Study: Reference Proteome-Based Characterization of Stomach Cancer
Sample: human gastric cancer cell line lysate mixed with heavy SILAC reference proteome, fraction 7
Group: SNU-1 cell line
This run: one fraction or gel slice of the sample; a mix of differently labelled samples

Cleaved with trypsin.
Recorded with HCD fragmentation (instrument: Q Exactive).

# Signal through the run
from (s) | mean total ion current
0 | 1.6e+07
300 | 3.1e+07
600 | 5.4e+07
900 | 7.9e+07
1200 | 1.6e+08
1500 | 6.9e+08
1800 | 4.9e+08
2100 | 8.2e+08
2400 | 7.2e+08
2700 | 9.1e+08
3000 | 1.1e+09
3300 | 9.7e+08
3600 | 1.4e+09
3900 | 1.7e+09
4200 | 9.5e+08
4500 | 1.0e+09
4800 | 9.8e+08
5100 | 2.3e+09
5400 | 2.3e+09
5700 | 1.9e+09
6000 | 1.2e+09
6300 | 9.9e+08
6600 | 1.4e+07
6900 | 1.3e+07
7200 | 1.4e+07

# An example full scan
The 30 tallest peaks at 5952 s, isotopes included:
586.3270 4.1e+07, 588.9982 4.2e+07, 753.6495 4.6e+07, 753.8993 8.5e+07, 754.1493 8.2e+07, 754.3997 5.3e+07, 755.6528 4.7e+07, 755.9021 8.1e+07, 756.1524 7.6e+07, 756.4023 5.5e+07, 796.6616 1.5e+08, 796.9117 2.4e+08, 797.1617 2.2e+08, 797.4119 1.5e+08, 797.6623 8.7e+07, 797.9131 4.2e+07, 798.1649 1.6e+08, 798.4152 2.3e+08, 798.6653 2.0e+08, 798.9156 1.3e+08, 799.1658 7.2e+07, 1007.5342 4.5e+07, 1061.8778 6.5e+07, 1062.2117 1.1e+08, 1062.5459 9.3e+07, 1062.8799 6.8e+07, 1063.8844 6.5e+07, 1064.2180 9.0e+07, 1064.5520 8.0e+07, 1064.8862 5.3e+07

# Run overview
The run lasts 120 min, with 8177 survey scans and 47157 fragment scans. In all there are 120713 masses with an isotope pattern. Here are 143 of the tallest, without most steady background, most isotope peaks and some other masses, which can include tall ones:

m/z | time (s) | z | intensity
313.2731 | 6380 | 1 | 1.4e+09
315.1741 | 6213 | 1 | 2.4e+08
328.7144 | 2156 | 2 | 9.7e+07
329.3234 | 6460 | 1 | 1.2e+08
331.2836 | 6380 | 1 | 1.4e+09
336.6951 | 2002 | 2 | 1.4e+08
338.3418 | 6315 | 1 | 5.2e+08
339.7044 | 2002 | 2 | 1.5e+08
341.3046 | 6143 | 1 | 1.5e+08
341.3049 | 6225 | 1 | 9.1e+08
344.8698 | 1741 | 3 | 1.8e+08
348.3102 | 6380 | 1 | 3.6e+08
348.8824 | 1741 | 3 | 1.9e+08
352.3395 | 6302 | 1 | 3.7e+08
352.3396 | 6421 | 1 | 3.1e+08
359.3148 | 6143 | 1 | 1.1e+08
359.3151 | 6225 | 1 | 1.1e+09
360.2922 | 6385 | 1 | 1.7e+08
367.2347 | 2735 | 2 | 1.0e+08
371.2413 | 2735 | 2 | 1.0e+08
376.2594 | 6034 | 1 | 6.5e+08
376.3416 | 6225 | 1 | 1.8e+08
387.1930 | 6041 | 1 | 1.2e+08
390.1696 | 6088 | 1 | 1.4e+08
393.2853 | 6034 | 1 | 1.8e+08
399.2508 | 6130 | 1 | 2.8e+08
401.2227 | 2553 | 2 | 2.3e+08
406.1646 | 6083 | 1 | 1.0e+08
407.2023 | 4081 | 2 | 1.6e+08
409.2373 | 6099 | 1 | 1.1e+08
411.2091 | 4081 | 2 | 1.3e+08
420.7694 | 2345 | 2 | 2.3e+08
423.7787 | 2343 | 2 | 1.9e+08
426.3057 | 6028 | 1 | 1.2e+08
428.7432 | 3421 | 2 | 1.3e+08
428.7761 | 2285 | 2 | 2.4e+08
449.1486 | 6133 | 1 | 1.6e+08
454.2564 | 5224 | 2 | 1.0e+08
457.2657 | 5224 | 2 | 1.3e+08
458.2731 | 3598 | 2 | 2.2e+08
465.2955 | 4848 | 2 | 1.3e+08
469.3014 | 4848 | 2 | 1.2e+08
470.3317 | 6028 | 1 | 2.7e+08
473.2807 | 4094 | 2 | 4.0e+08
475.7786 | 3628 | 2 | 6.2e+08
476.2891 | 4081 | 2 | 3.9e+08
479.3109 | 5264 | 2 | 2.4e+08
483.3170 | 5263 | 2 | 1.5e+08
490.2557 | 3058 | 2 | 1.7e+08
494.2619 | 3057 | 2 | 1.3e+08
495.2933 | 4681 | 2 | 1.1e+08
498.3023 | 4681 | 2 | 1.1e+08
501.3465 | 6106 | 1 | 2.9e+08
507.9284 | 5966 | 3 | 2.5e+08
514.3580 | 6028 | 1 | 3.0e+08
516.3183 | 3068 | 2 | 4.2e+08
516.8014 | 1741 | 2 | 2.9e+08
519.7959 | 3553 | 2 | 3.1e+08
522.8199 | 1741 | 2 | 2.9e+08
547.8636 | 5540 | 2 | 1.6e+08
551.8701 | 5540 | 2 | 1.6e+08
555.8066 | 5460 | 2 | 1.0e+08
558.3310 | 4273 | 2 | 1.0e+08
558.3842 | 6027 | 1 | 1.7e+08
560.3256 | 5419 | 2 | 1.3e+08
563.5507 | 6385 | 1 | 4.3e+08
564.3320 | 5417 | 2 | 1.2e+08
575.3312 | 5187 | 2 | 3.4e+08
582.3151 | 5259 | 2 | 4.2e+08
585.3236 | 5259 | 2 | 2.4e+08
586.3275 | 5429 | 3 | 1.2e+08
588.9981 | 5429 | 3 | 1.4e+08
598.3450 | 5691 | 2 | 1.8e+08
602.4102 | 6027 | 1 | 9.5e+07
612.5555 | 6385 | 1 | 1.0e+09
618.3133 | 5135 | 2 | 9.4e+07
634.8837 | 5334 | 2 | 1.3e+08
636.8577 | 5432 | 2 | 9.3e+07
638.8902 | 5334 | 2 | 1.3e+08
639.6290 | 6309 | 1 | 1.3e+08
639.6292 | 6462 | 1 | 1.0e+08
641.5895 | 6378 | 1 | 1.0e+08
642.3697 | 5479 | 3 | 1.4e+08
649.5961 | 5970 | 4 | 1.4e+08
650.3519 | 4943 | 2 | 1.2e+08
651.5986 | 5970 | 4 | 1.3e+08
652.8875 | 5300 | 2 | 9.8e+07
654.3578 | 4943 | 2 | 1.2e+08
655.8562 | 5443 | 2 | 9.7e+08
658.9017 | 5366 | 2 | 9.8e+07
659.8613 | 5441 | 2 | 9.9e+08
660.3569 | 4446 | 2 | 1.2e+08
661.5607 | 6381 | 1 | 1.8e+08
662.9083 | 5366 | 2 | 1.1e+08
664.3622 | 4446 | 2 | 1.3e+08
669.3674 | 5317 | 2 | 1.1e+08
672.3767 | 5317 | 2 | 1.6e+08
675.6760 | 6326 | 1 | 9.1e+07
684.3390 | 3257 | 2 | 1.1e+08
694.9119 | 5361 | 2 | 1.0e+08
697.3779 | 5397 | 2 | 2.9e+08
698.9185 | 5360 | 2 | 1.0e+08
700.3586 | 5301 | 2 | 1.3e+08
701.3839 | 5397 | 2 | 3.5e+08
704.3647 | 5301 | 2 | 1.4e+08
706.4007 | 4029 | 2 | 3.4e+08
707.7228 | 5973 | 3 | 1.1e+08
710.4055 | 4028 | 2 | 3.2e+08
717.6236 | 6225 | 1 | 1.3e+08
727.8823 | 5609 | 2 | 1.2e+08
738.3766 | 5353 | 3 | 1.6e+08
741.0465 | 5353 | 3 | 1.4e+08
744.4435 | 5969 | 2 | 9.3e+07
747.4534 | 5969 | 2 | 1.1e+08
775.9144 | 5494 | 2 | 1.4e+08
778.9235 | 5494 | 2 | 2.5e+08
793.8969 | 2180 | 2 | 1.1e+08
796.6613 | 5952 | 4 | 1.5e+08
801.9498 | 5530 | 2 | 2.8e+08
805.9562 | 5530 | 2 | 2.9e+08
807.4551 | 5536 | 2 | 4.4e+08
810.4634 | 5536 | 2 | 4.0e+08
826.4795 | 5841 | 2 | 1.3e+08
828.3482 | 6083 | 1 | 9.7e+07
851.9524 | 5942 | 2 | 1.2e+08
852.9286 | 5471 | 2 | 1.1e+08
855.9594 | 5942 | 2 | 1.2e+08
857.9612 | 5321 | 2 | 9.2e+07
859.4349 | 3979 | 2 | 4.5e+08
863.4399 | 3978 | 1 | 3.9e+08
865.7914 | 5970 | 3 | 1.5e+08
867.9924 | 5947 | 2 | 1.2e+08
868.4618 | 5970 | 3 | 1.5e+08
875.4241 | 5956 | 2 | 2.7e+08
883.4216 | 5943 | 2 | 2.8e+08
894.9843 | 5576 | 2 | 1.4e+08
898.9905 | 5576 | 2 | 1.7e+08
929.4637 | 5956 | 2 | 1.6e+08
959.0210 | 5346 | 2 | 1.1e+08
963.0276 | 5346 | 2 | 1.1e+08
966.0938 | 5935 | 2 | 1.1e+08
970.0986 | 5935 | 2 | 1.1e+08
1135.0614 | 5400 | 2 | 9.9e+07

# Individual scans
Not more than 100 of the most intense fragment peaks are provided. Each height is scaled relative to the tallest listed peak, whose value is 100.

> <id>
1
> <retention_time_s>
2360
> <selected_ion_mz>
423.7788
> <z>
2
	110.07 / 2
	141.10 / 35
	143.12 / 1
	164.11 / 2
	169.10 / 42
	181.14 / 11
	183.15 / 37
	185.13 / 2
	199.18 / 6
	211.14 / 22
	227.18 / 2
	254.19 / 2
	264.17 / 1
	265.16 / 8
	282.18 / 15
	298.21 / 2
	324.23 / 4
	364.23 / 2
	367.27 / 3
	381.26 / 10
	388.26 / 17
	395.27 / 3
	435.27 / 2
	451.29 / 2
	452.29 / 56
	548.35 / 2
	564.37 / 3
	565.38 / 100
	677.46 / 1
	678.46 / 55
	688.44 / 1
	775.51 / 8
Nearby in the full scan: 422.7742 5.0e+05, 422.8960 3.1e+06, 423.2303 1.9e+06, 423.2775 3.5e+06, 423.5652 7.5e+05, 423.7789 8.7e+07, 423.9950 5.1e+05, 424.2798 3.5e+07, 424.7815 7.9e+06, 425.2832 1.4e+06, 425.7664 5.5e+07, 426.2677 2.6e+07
Peak identities: b6 at 565.38, y4 at 452.29, y6 at 678.46, b2 at 169.10, int. PI-CO at 183.15, a2 at 141.10, int. PI at 211.14, y7^2+ at 388.26, b3 at 282.18, y1 at 181.14, y3 at 381.26, y2-NH3 at 265.16, y7 at 775.51, int. II-CO at 199.18, int. PII at 324.23, b4 at 395.27, a4 at 367.27, int. II at 227.18, y3-NH3 at 364.23, int. IA at 185.13, y1-NH3 at 164.11, int. IIA at 298.21, y4-NH3 at 435.27, y5-NH3 at 548.35, a3 at 254.19, b3-H2O at 264.17
Assignment: APIIAVTR[Label:13C(6)] - 99%

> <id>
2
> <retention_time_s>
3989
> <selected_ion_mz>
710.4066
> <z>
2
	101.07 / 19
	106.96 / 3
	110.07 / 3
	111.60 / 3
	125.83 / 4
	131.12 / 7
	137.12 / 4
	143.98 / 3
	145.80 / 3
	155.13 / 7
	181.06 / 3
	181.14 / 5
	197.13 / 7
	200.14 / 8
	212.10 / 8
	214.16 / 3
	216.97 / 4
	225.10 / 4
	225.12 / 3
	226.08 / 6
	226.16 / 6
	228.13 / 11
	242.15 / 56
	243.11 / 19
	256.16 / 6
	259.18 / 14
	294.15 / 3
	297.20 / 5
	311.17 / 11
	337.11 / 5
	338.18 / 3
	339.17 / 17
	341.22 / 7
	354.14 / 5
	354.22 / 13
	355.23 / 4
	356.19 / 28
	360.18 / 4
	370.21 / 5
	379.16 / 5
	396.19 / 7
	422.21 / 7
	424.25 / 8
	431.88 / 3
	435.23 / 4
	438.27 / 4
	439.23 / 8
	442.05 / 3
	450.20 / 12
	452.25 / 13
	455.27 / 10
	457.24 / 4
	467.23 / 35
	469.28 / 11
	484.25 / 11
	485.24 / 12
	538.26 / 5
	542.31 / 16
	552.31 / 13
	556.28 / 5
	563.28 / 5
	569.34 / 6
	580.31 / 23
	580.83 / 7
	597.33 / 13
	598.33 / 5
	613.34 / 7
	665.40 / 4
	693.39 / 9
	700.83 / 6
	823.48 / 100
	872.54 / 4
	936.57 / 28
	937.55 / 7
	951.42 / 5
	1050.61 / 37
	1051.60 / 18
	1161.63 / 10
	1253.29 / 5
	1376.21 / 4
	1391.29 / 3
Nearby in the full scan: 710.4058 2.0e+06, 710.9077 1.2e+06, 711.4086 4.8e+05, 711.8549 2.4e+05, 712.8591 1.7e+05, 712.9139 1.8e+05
Peak identities: y9 at 823.48, b3 at 242.15, y11 at 1050.61, b5-NH3 at 467.23, int. LQN at 356.19, y10 at 936.57, b6-NH3 at 580.31, int. QN at 243.11, a2 at 101.07, y6 at 542.31, b6 at 597.33, y4 at 354.22, int. PASTGA at 485.24, b5 at 484.25, int. NI at 228.13, int. LQNI at 469.28, y5 at 455.27, y12-NH3 at 1161.63, b7-NH3 at 693.39, int. NI-CO at 200.14, y12-H2O^2+ at 580.83, y1 at 155.13, y7 at 613.34, int. NII at 341.22, a6 at 569.34, y2 at 226.16, b4 at 370.21, y3 at 297.20, int. NIIP at 438.27, y1-H2O at 137.12, a3 at 214.16
Assignment: GALQNIIPASTGAAK[Label:13C(6)15N(2)] - 99%

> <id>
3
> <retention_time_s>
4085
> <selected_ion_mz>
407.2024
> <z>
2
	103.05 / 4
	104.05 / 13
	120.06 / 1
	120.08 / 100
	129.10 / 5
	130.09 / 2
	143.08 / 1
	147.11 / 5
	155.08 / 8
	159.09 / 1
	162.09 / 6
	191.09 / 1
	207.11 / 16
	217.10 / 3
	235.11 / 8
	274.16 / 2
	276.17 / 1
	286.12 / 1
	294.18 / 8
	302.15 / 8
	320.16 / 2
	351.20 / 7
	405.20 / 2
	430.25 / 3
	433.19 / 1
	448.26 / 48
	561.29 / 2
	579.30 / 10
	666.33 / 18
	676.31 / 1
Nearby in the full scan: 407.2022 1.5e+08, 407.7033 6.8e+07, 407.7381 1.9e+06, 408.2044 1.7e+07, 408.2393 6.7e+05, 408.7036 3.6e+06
Peak identities: imm F at 120.08, y4 at 448.26, y6 at 666.33, a2 at 207.11, imm M at 104.05, y5 at 579.30, int. PG at 155.08, b2 at 235.11, y2 at 294.18, int. PGF at 302.15, y3 at 351.20, y1 at 147.11, y1-H2O at 129.10, b2-H2O at 217.10, y4-H2O at 430.25, y1-NH3 at 130.09, int. MPGF at 433.19, y2-H2O at 276.17, int. MPG at 286.12
Assignment: FSMPGFK - 99%

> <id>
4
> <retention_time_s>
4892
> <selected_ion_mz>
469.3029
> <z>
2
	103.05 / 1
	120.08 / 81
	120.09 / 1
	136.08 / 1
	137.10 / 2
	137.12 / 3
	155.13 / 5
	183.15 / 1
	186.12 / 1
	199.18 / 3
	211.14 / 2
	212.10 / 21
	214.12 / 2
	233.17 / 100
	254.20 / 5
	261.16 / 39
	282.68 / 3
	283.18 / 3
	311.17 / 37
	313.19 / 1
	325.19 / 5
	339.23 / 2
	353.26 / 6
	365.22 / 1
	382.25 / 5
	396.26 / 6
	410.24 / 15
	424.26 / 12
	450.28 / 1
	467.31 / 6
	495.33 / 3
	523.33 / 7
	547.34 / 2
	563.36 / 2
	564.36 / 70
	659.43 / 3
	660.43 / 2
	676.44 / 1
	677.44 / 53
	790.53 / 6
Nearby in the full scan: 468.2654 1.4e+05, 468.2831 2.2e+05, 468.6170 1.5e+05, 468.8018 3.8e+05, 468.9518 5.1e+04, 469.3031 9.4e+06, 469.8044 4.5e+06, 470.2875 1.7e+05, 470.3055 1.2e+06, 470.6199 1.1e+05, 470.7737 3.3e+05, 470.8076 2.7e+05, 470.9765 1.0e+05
Peak identities: a2 at 233.17, imm F at 120.08, y5 at 564.36, y6 at 677.44, b2 at 261.16, int. PNV at 311.17, int. PN at 212.10, int. PNVV at 410.24, int. IPNV at 424.26, y3 at 353.26, y7 at 790.53, y4 at 467.31, y1 at 155.13, int. IPN at 325.19, y2 at 254.20, y5^2+ at 282.68, y1-H2O at 137.12, int. IP at 211.14, int. NV at 214.12, y5-NH3 at 547.34, y6^2+ at 339.23, y4-NH3 at 450.28, int. IP-CO at 183.15, int. NVV at 313.19, int. NV-CO at 186.12
Assignment: FIIPNVVK[Label:13C(6)15N(2)] - 99%

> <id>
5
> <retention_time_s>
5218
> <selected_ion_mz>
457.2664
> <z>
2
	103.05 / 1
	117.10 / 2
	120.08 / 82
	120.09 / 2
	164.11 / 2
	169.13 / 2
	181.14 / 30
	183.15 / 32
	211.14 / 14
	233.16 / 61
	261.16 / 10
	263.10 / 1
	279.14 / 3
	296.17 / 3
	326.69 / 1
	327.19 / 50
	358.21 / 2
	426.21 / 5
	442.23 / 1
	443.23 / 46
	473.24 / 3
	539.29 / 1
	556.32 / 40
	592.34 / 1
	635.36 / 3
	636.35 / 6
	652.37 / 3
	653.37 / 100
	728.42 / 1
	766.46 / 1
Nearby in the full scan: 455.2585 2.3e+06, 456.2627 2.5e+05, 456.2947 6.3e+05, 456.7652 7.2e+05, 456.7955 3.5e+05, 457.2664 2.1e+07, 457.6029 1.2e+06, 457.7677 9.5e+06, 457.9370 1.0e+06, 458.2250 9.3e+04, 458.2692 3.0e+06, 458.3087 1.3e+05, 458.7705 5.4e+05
Peak identities: y5 at 653.37, imm F at 120.08, a2 at 233.16, y5^2+ at 327.19, y3 at 443.23, y4 at 556.32, int. LP-CO at 183.15, y1 at 181.14, int. LP at 211.14, b2 at 261.16, y5-NH3 at 636.35, y3-NH3 at 426.21, y2 at 296.17, y2-NH3 at 279.14, int. PLFD at 473.24, y5-H2O at 635.36, b3 at 358.21, y1-NH3 at 164.11, y4-NH3 at 539.29, int. FD at 263.10, y6 at 766.46
Assignment: FLPLFDR[Label:13C(6)] - 99%

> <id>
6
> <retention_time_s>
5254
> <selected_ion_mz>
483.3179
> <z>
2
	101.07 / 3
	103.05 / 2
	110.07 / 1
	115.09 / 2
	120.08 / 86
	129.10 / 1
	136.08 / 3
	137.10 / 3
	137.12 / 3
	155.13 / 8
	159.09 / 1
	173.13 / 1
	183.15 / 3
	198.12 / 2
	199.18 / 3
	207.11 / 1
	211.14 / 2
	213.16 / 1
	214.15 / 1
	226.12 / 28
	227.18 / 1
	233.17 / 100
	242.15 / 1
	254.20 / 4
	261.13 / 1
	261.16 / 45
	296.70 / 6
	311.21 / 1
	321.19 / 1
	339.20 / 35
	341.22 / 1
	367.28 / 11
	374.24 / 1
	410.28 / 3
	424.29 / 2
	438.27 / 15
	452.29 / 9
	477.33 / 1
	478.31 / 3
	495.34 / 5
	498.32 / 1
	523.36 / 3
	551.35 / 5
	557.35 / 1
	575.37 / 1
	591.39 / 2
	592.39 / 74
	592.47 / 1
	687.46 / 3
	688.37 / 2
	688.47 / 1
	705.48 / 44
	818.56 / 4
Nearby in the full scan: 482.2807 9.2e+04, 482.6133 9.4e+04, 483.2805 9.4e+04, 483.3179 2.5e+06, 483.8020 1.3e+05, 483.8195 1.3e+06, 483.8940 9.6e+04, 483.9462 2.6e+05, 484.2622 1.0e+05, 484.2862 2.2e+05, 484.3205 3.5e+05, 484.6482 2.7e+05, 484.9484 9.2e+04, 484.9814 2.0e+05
Peak identities: a2 at 233.17, imm F at 120.08, y5 at 592.39, b2 at 261.16, y6 at 705.48, int. IPQ at 339.20, int. PQ at 226.12, int. PQIV at 438.27, y3 at 367.28, int. IIPQ at 452.29, y1 at 155.13, y5^2+ at 296.70, y4 at 495.34, y7 at 818.56, y2 at 254.20, int. II-CO at 199.18, imm Q at 101.07, y1-H2O at 137.12, y4-NH3 at 478.31, int. IP-CO at 183.15, int. IP at 211.14, int. PQ-CO at 198.12, int. IV at 213.16, int. QIV at 341.22, y4-H2O at 477.33, int. QI at 242.15, b3 at 374.24, y5-NH3 at 575.37, int. II at 227.18, int. QI-CO at 214.15
Assignment: FIIPQIVK[Label:13C(6)15N(2)] - 99%

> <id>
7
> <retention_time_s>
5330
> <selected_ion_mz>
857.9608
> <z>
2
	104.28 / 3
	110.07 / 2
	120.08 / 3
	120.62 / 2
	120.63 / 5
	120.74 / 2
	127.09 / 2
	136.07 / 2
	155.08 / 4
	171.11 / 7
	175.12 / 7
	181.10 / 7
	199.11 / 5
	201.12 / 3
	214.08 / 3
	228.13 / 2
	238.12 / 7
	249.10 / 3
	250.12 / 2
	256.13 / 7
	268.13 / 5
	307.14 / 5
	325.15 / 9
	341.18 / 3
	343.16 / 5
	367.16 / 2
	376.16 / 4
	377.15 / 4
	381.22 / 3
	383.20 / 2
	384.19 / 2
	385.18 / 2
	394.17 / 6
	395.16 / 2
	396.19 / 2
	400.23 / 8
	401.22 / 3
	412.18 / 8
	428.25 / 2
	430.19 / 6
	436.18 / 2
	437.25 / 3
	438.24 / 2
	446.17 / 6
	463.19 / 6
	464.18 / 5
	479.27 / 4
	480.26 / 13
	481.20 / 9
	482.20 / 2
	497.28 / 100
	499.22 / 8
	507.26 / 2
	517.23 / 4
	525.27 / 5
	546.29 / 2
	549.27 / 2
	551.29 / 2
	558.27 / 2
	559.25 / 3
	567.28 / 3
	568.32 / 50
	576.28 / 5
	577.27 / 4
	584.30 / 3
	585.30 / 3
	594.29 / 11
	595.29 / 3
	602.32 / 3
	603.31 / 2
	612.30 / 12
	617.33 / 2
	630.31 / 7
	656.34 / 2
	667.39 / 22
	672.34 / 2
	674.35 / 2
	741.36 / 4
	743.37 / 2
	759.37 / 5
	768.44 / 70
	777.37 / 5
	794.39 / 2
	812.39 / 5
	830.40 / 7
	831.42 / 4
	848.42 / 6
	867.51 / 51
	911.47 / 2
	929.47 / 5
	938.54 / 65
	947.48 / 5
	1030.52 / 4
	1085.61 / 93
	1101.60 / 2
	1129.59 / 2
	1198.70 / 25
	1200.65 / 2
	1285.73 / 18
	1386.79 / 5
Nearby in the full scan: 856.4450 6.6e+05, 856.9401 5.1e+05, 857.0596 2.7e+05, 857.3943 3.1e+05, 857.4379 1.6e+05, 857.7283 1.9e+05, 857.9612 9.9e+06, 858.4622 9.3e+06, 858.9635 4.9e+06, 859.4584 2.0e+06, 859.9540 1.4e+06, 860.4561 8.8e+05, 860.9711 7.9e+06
Peak identities: y5 at 497.28, y11 at 1085.61, y8 at 768.44, y10 at 938.54, y9 at 867.51, y6 at 568.32, y12 at 1198.70, y7 at 667.39, y13 at 1285.73, y5-NH3 at 480.26, b7-H2O at 612.30, y4 at 400.23, b6-H2O at 499.22, b5-H2O at 412.18, int. GPT-H2O at 238.12, int. GPT at 256.13, int. PT-H2O at 181.10, int. AV at 171.11, b7 at 630.31, b9-H2O at 830.40, y1 at 175.12, b5 at 430.19, b9 at 848.42, int. SGPT at 343.16, b8-H2O at 759.37, int. PT at 199.11, b8 at 777.37, b10-H2O at 929.47, b10 at 947.48, y14 at 1386.79, b11-H2O at 1030.52, b6 at 517.23, int. GP at 155.08, a7 at 602.32, int. SL at 201.12, imm F at 120.08, b3-H2O at 214.08, int. PTSLF at 546.29, y6-NH3 at 551.29, int. PTSLFA at 617.33, y4-NH3 at 383.20, b12-H2O at 1129.59, int. GP-CO at 127.09
Assignment: SSGPTSLFAVTVAPPGAR - 99%

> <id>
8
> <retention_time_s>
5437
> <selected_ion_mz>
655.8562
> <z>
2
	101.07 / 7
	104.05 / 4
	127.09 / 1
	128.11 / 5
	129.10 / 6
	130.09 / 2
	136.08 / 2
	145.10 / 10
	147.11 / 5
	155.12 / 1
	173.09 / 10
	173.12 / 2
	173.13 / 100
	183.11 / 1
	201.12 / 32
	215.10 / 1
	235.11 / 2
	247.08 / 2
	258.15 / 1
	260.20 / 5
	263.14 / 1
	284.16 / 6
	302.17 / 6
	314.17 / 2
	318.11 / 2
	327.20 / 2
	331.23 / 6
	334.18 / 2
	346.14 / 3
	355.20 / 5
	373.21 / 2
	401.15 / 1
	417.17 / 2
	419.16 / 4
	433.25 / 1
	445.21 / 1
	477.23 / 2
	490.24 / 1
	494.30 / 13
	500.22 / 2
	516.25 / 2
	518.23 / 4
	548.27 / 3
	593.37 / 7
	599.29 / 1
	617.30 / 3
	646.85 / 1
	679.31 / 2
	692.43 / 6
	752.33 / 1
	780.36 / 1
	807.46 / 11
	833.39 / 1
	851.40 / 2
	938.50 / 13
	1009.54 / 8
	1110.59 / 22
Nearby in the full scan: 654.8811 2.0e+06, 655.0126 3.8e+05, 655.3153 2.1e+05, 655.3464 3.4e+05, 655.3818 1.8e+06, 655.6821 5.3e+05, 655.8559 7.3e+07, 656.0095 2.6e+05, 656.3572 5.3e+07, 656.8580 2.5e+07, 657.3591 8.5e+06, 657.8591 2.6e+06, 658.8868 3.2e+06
Peak identities: a2 at 173.13, b2 at 201.12, y10 at 1110.59, y8 at 938.50, y4 at 494.30, y7 at 807.46, int. TA-CO at 145.10, int. TA at 173.09, y9 at 1009.54, y5 at 593.37, b3-H2O at 284.16, y3 at 331.23, b3 at 302.17, y1-H2O at 129.10, y6 at 692.43, y1 at 147.11, b4-H2O at 355.20, y2 at 260.20, imm M at 104.05, int. TAMD at 419.16, int. MDV at 346.14, int. VYA at 334.18, int. MD at 247.08, y1-NH3 at 130.09, int. DVV at 314.17, imm Y at 136.08, int. AMD at 318.11, b4 at 373.21, int. DVVY at 477.23, int. YA at 235.11, int. MDVV at 445.21, int. VVYA at 433.25, int. VY at 263.14, b2-H2O at 183.11, int. DV at 215.10, precursor-H2O^2+ at 646.85
Assignment: TVTAMDVVYALK - 99%

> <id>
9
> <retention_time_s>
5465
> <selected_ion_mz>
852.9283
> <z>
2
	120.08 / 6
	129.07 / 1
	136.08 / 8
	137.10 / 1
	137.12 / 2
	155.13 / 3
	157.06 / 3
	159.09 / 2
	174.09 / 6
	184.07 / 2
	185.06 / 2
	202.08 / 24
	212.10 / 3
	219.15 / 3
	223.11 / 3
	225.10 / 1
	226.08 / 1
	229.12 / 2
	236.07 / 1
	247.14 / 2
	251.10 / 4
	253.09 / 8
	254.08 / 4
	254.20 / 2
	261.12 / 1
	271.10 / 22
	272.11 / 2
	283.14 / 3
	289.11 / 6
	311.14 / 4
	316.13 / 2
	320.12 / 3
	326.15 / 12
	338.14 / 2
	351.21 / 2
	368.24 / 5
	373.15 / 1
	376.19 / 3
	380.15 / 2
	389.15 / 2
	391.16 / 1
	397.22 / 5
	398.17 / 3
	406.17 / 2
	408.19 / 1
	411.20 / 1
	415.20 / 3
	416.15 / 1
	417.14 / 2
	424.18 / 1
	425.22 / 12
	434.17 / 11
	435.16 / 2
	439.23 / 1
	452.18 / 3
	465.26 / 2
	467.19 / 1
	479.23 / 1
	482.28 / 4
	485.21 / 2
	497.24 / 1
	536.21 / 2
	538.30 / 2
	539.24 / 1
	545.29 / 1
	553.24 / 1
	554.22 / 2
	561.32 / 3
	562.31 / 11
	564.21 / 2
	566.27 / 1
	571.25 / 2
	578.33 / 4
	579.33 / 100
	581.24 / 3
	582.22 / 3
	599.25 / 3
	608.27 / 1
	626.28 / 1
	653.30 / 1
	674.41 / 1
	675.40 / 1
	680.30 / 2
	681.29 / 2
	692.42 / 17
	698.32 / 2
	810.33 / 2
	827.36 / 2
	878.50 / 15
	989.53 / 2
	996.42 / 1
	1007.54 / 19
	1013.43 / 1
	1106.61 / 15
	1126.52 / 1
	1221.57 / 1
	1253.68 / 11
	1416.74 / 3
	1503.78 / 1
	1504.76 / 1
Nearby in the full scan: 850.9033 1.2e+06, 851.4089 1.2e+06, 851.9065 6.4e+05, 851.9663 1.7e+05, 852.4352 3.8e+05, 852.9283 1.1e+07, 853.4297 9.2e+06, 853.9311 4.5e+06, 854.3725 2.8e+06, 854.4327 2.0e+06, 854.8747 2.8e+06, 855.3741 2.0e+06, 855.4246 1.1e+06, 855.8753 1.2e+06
Peak identities: y5 at 579.33, b2 at 202.08, b3-H2O at 271.10, y8 at 1007.54, y6 at 692.42, y9 at 1106.61, y7 at 878.50, int. PNN at 326.15, int. PNNV at 425.22, b4-H2O at 434.17, y5-NH3 at 562.31, y10 at 1253.68, imm Y at 136.08, a2 at 174.09, imm F at 120.08, b3 at 289.11, y3 at 368.24, int. SY at 251.10, int. YF at 311.14, y4 at 482.28, int. PN at 212.10, int. SYF at 398.17, int. SSY-H2O at 320.12, int. SY-CO at 223.11, b5 at 599.25, y1 at 155.13, y11 at 1416.74, int. YF-CO at 283.14, b4 at 452.18, b5-NH3 at 582.22, int. FVE at 376.19, int. VEW at 415.20, int. FV-CO at 219.15, b5-H2O at 581.24, y8-H2O at 989.53, b2-H2O at 184.07, int. FV at 247.14, a5 at 571.25, b2-NH3 at 185.06, imm W at 159.09, b6-NH3 at 681.29, y4-NH3 at 465.26, int. EW at 316.13, b7 at 827.36, y2 at 254.20, b7-NH3 at 810.33, b6-H2O at 680.30, y1-H2O at 137.12, int. VE at 229.12, b6 at 698.32, y3-NH3 at 351.21, int. SSY at 338.14, int. SSYF at 485.21, y12 at 1503.78, b8 at 1013.43, a4 at 424.18, int. SYFV at 497.24, b9 at 1126.52, a3 at 261.12, int. IPNN at 439.23, y6-NH3 at 675.40
Assignment: NSSYFVEWIPNNVK[Label:13C(6)15N(2)] - 99%

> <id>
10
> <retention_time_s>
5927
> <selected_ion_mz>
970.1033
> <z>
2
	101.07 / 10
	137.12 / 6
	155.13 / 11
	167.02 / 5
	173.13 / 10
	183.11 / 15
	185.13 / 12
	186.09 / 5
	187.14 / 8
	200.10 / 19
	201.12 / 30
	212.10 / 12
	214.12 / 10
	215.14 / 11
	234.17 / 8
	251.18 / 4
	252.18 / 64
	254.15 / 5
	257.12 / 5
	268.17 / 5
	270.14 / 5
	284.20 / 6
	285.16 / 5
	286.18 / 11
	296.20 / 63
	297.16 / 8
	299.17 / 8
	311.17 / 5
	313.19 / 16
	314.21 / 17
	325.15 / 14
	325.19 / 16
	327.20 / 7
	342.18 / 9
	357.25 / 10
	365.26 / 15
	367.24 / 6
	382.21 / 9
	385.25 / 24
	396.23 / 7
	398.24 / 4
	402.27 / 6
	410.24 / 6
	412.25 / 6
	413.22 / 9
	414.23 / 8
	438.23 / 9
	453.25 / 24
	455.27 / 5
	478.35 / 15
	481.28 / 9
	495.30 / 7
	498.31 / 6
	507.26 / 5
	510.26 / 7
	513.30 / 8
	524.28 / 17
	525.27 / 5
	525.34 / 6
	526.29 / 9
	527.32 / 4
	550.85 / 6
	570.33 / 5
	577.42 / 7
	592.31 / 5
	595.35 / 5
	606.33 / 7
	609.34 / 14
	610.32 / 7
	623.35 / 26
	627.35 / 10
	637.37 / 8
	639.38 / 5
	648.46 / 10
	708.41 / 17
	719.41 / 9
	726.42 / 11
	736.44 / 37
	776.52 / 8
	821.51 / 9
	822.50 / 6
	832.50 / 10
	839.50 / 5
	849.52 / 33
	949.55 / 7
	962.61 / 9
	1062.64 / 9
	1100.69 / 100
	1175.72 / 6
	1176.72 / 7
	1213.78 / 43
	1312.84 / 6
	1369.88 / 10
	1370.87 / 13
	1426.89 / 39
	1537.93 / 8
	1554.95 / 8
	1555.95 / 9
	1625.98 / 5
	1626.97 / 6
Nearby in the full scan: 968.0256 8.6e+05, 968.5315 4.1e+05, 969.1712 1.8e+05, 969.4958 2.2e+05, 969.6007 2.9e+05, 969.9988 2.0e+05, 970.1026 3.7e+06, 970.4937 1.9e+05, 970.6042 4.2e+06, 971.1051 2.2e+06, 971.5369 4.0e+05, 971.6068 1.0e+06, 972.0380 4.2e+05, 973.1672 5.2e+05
Peak identities: y10 at 1100.69, y2 at 252.18, b3-H2O at 296.20, y11 at 1213.78, y14 at 1426.89, b2 at 201.12, int. PNIQAV at 623.35, int. PNIQ at 453.25, b4 at 385.25, int. AQ at 200.10, int. PNIQA at 524.28, b3 at 314.21, b8-H2O at 708.41, int. LPN at 325.19, int. IAQ at 313.19, y3 at 365.26, y4 at 478.35, b2-H2O at 183.11, b7-H2O at 609.34, y13 M+1 at 1370.87, int. PN at 212.10, int. IA at 185.13, int. TIA at 286.18, int. TI at 215.14, y1 at 155.13, b8 at 726.42, y13 at 1369.88, imm Q at 101.07, b7 at 627.35, a2 at 173.13, int. GGV at 214.12, y6 at 648.46, a4 at 357.25, int. QGGV at 342.18, y15 M+1 at 1555.95, int. TIAQ at 414.23, y7 at 776.52, int. QAV at 299.17, int. TI-CO at 187.14, y15 at 1554.95, y2-H2O at 234.17, b5 at 513.30, y15-NH3 at 1537.93, b7-NH3 at 610.32, int. GGVL at 327.20, y5 at 577.42, b5-H2O at 495.30, int. IQAV at 412.25, y12 at 1312.84, b4-H2O at 367.24, y16 M+1 at 1626.97, y1-H2O at 137.12, y10^2+ at 550.85, int. AVL at 284.20, b9 at 839.50, int. AQG at 257.12, b6 at 570.33, int. TIA-H2O at 268.17, y16 at 1625.98, int. QG at 186.09
Assignment: VTIAQGGVLPNIQAVLLPK[Label:13C(6)15N(2)] - 90%

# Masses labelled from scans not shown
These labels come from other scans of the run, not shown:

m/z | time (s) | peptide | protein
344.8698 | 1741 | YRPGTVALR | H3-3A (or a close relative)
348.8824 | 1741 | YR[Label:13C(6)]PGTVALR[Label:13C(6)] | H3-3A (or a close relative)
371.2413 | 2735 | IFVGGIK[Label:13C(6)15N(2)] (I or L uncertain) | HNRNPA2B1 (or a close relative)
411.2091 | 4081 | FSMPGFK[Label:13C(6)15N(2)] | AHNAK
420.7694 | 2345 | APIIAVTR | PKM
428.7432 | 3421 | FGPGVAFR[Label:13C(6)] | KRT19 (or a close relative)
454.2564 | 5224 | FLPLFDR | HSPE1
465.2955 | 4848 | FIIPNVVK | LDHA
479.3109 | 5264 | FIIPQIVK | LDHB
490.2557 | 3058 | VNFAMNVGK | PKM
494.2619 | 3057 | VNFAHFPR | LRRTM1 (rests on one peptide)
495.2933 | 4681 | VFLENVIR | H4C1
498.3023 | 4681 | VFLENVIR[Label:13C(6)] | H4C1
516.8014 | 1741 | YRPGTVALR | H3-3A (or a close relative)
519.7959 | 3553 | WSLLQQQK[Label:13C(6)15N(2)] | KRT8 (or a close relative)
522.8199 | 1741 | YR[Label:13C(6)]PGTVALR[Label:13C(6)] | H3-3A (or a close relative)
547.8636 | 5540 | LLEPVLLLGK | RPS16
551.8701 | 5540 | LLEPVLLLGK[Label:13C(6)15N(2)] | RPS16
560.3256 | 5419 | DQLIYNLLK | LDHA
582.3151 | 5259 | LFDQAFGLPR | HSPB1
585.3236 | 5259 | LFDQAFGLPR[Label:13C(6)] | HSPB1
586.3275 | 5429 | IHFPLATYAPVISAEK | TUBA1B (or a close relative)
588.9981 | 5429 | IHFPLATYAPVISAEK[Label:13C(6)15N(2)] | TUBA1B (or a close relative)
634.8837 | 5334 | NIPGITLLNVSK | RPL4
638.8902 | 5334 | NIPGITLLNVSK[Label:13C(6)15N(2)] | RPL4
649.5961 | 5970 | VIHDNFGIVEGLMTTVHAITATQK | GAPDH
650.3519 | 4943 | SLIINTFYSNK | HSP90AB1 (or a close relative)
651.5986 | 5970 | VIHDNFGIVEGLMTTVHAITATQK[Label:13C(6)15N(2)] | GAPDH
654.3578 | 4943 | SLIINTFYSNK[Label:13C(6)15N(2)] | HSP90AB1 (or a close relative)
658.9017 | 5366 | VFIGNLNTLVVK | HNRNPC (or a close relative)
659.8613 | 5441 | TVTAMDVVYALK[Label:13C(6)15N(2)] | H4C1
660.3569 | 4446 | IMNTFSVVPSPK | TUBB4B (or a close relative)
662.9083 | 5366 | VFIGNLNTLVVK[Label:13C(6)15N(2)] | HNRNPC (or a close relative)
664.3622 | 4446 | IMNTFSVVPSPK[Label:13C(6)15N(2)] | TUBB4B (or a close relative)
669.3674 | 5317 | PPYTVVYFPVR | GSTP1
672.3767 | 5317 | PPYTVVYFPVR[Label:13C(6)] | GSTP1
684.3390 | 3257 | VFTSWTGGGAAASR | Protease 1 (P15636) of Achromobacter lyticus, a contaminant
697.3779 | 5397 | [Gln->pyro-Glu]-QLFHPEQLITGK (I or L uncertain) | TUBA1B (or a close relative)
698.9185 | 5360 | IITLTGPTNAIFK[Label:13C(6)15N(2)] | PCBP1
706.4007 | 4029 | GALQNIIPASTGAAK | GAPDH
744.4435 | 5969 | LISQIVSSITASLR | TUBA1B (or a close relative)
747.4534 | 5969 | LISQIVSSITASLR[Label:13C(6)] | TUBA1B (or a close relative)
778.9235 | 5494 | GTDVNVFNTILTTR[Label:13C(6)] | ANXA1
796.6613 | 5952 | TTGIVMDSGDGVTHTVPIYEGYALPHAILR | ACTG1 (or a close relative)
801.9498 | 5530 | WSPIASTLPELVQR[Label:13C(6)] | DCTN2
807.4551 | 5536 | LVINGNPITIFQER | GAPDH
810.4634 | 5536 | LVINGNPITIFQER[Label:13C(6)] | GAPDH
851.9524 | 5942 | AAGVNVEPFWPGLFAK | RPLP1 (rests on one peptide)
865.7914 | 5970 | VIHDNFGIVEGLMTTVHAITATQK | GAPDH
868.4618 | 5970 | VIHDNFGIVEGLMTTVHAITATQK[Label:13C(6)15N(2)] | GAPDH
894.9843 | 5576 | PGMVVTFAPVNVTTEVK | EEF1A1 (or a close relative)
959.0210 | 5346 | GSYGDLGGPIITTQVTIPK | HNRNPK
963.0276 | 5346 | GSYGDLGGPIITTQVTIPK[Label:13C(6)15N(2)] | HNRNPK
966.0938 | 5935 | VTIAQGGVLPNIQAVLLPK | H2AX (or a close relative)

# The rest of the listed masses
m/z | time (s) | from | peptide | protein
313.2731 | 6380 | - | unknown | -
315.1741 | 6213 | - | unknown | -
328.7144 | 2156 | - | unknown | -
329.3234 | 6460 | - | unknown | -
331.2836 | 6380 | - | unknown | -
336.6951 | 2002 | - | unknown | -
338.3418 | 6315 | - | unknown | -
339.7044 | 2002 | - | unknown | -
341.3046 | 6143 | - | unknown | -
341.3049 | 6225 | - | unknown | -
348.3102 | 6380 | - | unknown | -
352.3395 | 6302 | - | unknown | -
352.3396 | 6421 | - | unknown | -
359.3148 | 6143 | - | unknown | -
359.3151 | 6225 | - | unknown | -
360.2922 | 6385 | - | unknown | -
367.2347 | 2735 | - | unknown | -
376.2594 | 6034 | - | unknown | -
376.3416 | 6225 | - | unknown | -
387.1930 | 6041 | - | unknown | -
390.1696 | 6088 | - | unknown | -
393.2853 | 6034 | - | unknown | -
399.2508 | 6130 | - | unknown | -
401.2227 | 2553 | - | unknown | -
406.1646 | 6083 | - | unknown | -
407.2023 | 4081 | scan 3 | FSMPGFK | AHNAK
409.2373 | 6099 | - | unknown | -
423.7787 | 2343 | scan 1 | APIIAVTR[Label:13C(6)] | PKM
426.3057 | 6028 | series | likely a PEG-type polymer or detergent, one of a series with steps of C2H4O | -
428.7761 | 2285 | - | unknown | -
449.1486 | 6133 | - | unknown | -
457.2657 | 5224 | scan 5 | FLPLFDR[Label:13C(6)] | HSPE1
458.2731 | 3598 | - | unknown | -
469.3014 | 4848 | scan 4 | FIIPNVVK[Label:13C(6)15N(2)] | LDHA
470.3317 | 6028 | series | likely a PEG-type polymer or detergent, one of a series with steps of C2H4O | -
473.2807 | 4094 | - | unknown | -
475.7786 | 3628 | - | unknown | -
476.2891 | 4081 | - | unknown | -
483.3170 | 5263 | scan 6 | FIIPQIVK[Label:13C(6)15N(2)] | LDHB
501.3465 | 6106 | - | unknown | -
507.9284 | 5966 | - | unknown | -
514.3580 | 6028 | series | likely a PEG-type polymer or detergent, one of a series with steps of C2H4O | -
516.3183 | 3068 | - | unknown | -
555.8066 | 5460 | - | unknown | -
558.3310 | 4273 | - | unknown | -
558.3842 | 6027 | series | likely a PEG-type polymer or detergent, one of a series with steps of C2H4O | -
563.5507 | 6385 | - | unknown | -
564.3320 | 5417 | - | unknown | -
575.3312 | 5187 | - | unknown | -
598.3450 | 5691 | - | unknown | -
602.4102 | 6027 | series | likely a PEG-type polymer or detergent, one of a series with steps of C2H4O | -
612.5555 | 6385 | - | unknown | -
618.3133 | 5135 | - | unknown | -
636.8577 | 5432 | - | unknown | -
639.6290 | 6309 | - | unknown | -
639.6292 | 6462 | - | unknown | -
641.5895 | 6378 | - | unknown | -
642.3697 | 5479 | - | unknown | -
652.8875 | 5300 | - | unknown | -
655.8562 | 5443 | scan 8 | TVTAMDVVYALK | H4C1
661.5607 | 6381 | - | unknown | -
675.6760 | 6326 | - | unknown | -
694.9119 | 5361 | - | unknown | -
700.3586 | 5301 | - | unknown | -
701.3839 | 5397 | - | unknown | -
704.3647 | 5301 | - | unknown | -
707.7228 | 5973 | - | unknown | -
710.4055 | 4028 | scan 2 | GALQNIIPASTGAAK[Label:13C(6)15N(2)] | GAPDH
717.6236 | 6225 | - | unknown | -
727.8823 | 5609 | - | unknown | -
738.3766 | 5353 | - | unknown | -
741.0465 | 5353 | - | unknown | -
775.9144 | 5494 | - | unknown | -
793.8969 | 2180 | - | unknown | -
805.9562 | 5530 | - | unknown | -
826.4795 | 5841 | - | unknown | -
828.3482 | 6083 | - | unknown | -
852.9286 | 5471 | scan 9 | NSSYFVEWIPNNVK[Label:13C(6)15N(2)] | TUBB4B (or a close relative)
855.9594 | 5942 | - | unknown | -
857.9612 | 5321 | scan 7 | SSGPTSLFAVTVAPPGAR | HNRNPU
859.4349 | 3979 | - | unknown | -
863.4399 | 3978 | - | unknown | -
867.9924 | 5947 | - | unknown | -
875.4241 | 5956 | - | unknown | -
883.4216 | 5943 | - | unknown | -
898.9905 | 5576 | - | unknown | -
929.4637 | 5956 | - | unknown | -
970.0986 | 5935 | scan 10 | VTIAQGGVLPNIQAVLLPK[Label:13C(6)15N(2)] | H2AX (or a close relative)
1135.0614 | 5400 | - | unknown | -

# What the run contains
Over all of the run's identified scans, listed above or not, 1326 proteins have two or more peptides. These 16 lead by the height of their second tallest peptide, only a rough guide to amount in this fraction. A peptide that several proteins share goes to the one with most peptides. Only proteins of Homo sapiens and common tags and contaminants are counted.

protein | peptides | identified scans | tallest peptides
Glyceraldehyde-3-phosphate dehydrogenase (GAPDH, P04406) | 27 | 176 | 4.4e+08 3.4e+08 2.3e+08
Histone H2AX (H2AX, P16104) (or a close relative) | 6 | 26 | 6.4e+08 2.4e+08 1.1e+08
Pyruvate kinase PKM (PKM, P14618) | 19 | 72 | 2.3e+08 1.7e+08 1.7e+07
Actin, cytoplasmic 2 (ACTG1, P63261) (or a close relative) | 25 | 118 | 2.7e+08 1.5e+08 5.9e+07
Elongation factor 1-alpha 1 (EEF1A1, P68104) (or a close relative) | 13 | 107 | 3.2e+08 1.4e+08 5.3e+07
Tubulin alpha-1B chain (TUBA1B, P68363) (or a close relative) | 12 | 51 | 2.9e+08 1.4e+08 1.1e+08
Tubulin beta-4B chain (TUBB4B, P68371) | 22 | 106 | 2.9e+08 1.3e+08 1.1e+08
L-lactate dehydrogenase A chain (LDHA, P00338) | 9 | 40 | 1.3e+08 1.3e+08 7.1e+07
60 kDa heat shock protein, mitochondrial (HSPD1, P10809) | 14 | 48 | 1.5e+08 1.2e+08 9.1e+07
Histone H4 (H4C1, P62805) | 6 | 61 | 9.9e+08 1.1e+08 8.2e+06
14-3-3 protein zeta/delta (YWHAZ, P63104) | 5 | 14 | 1.3e+08 1.1e+08 1.3e+06
Heat shock protein beta-1 (HSPB1, P04792) | 9 | 43 | 4.2e+08 8.6e+07 3.1e+07
10 kDa heat shock protein, mitochondrial (HSPE1, P61604) | 3 | 23 | 1.3e+08 7.9e+07 3.2e+05
Trypsin (P00761, Sus scrofa), a common contaminant | 5 | 19 | 7.7e+07 7.2e+07 7.6e+06
Elongation factor 2 (EEF2, P13639) | 19 | 76 | 1.1e+08 7.0e+07 4.3e+07
Annexin A1 (ANXA1, P04083) | 3 | 22 | 2.5e+08 5.9e+07 1.3e+07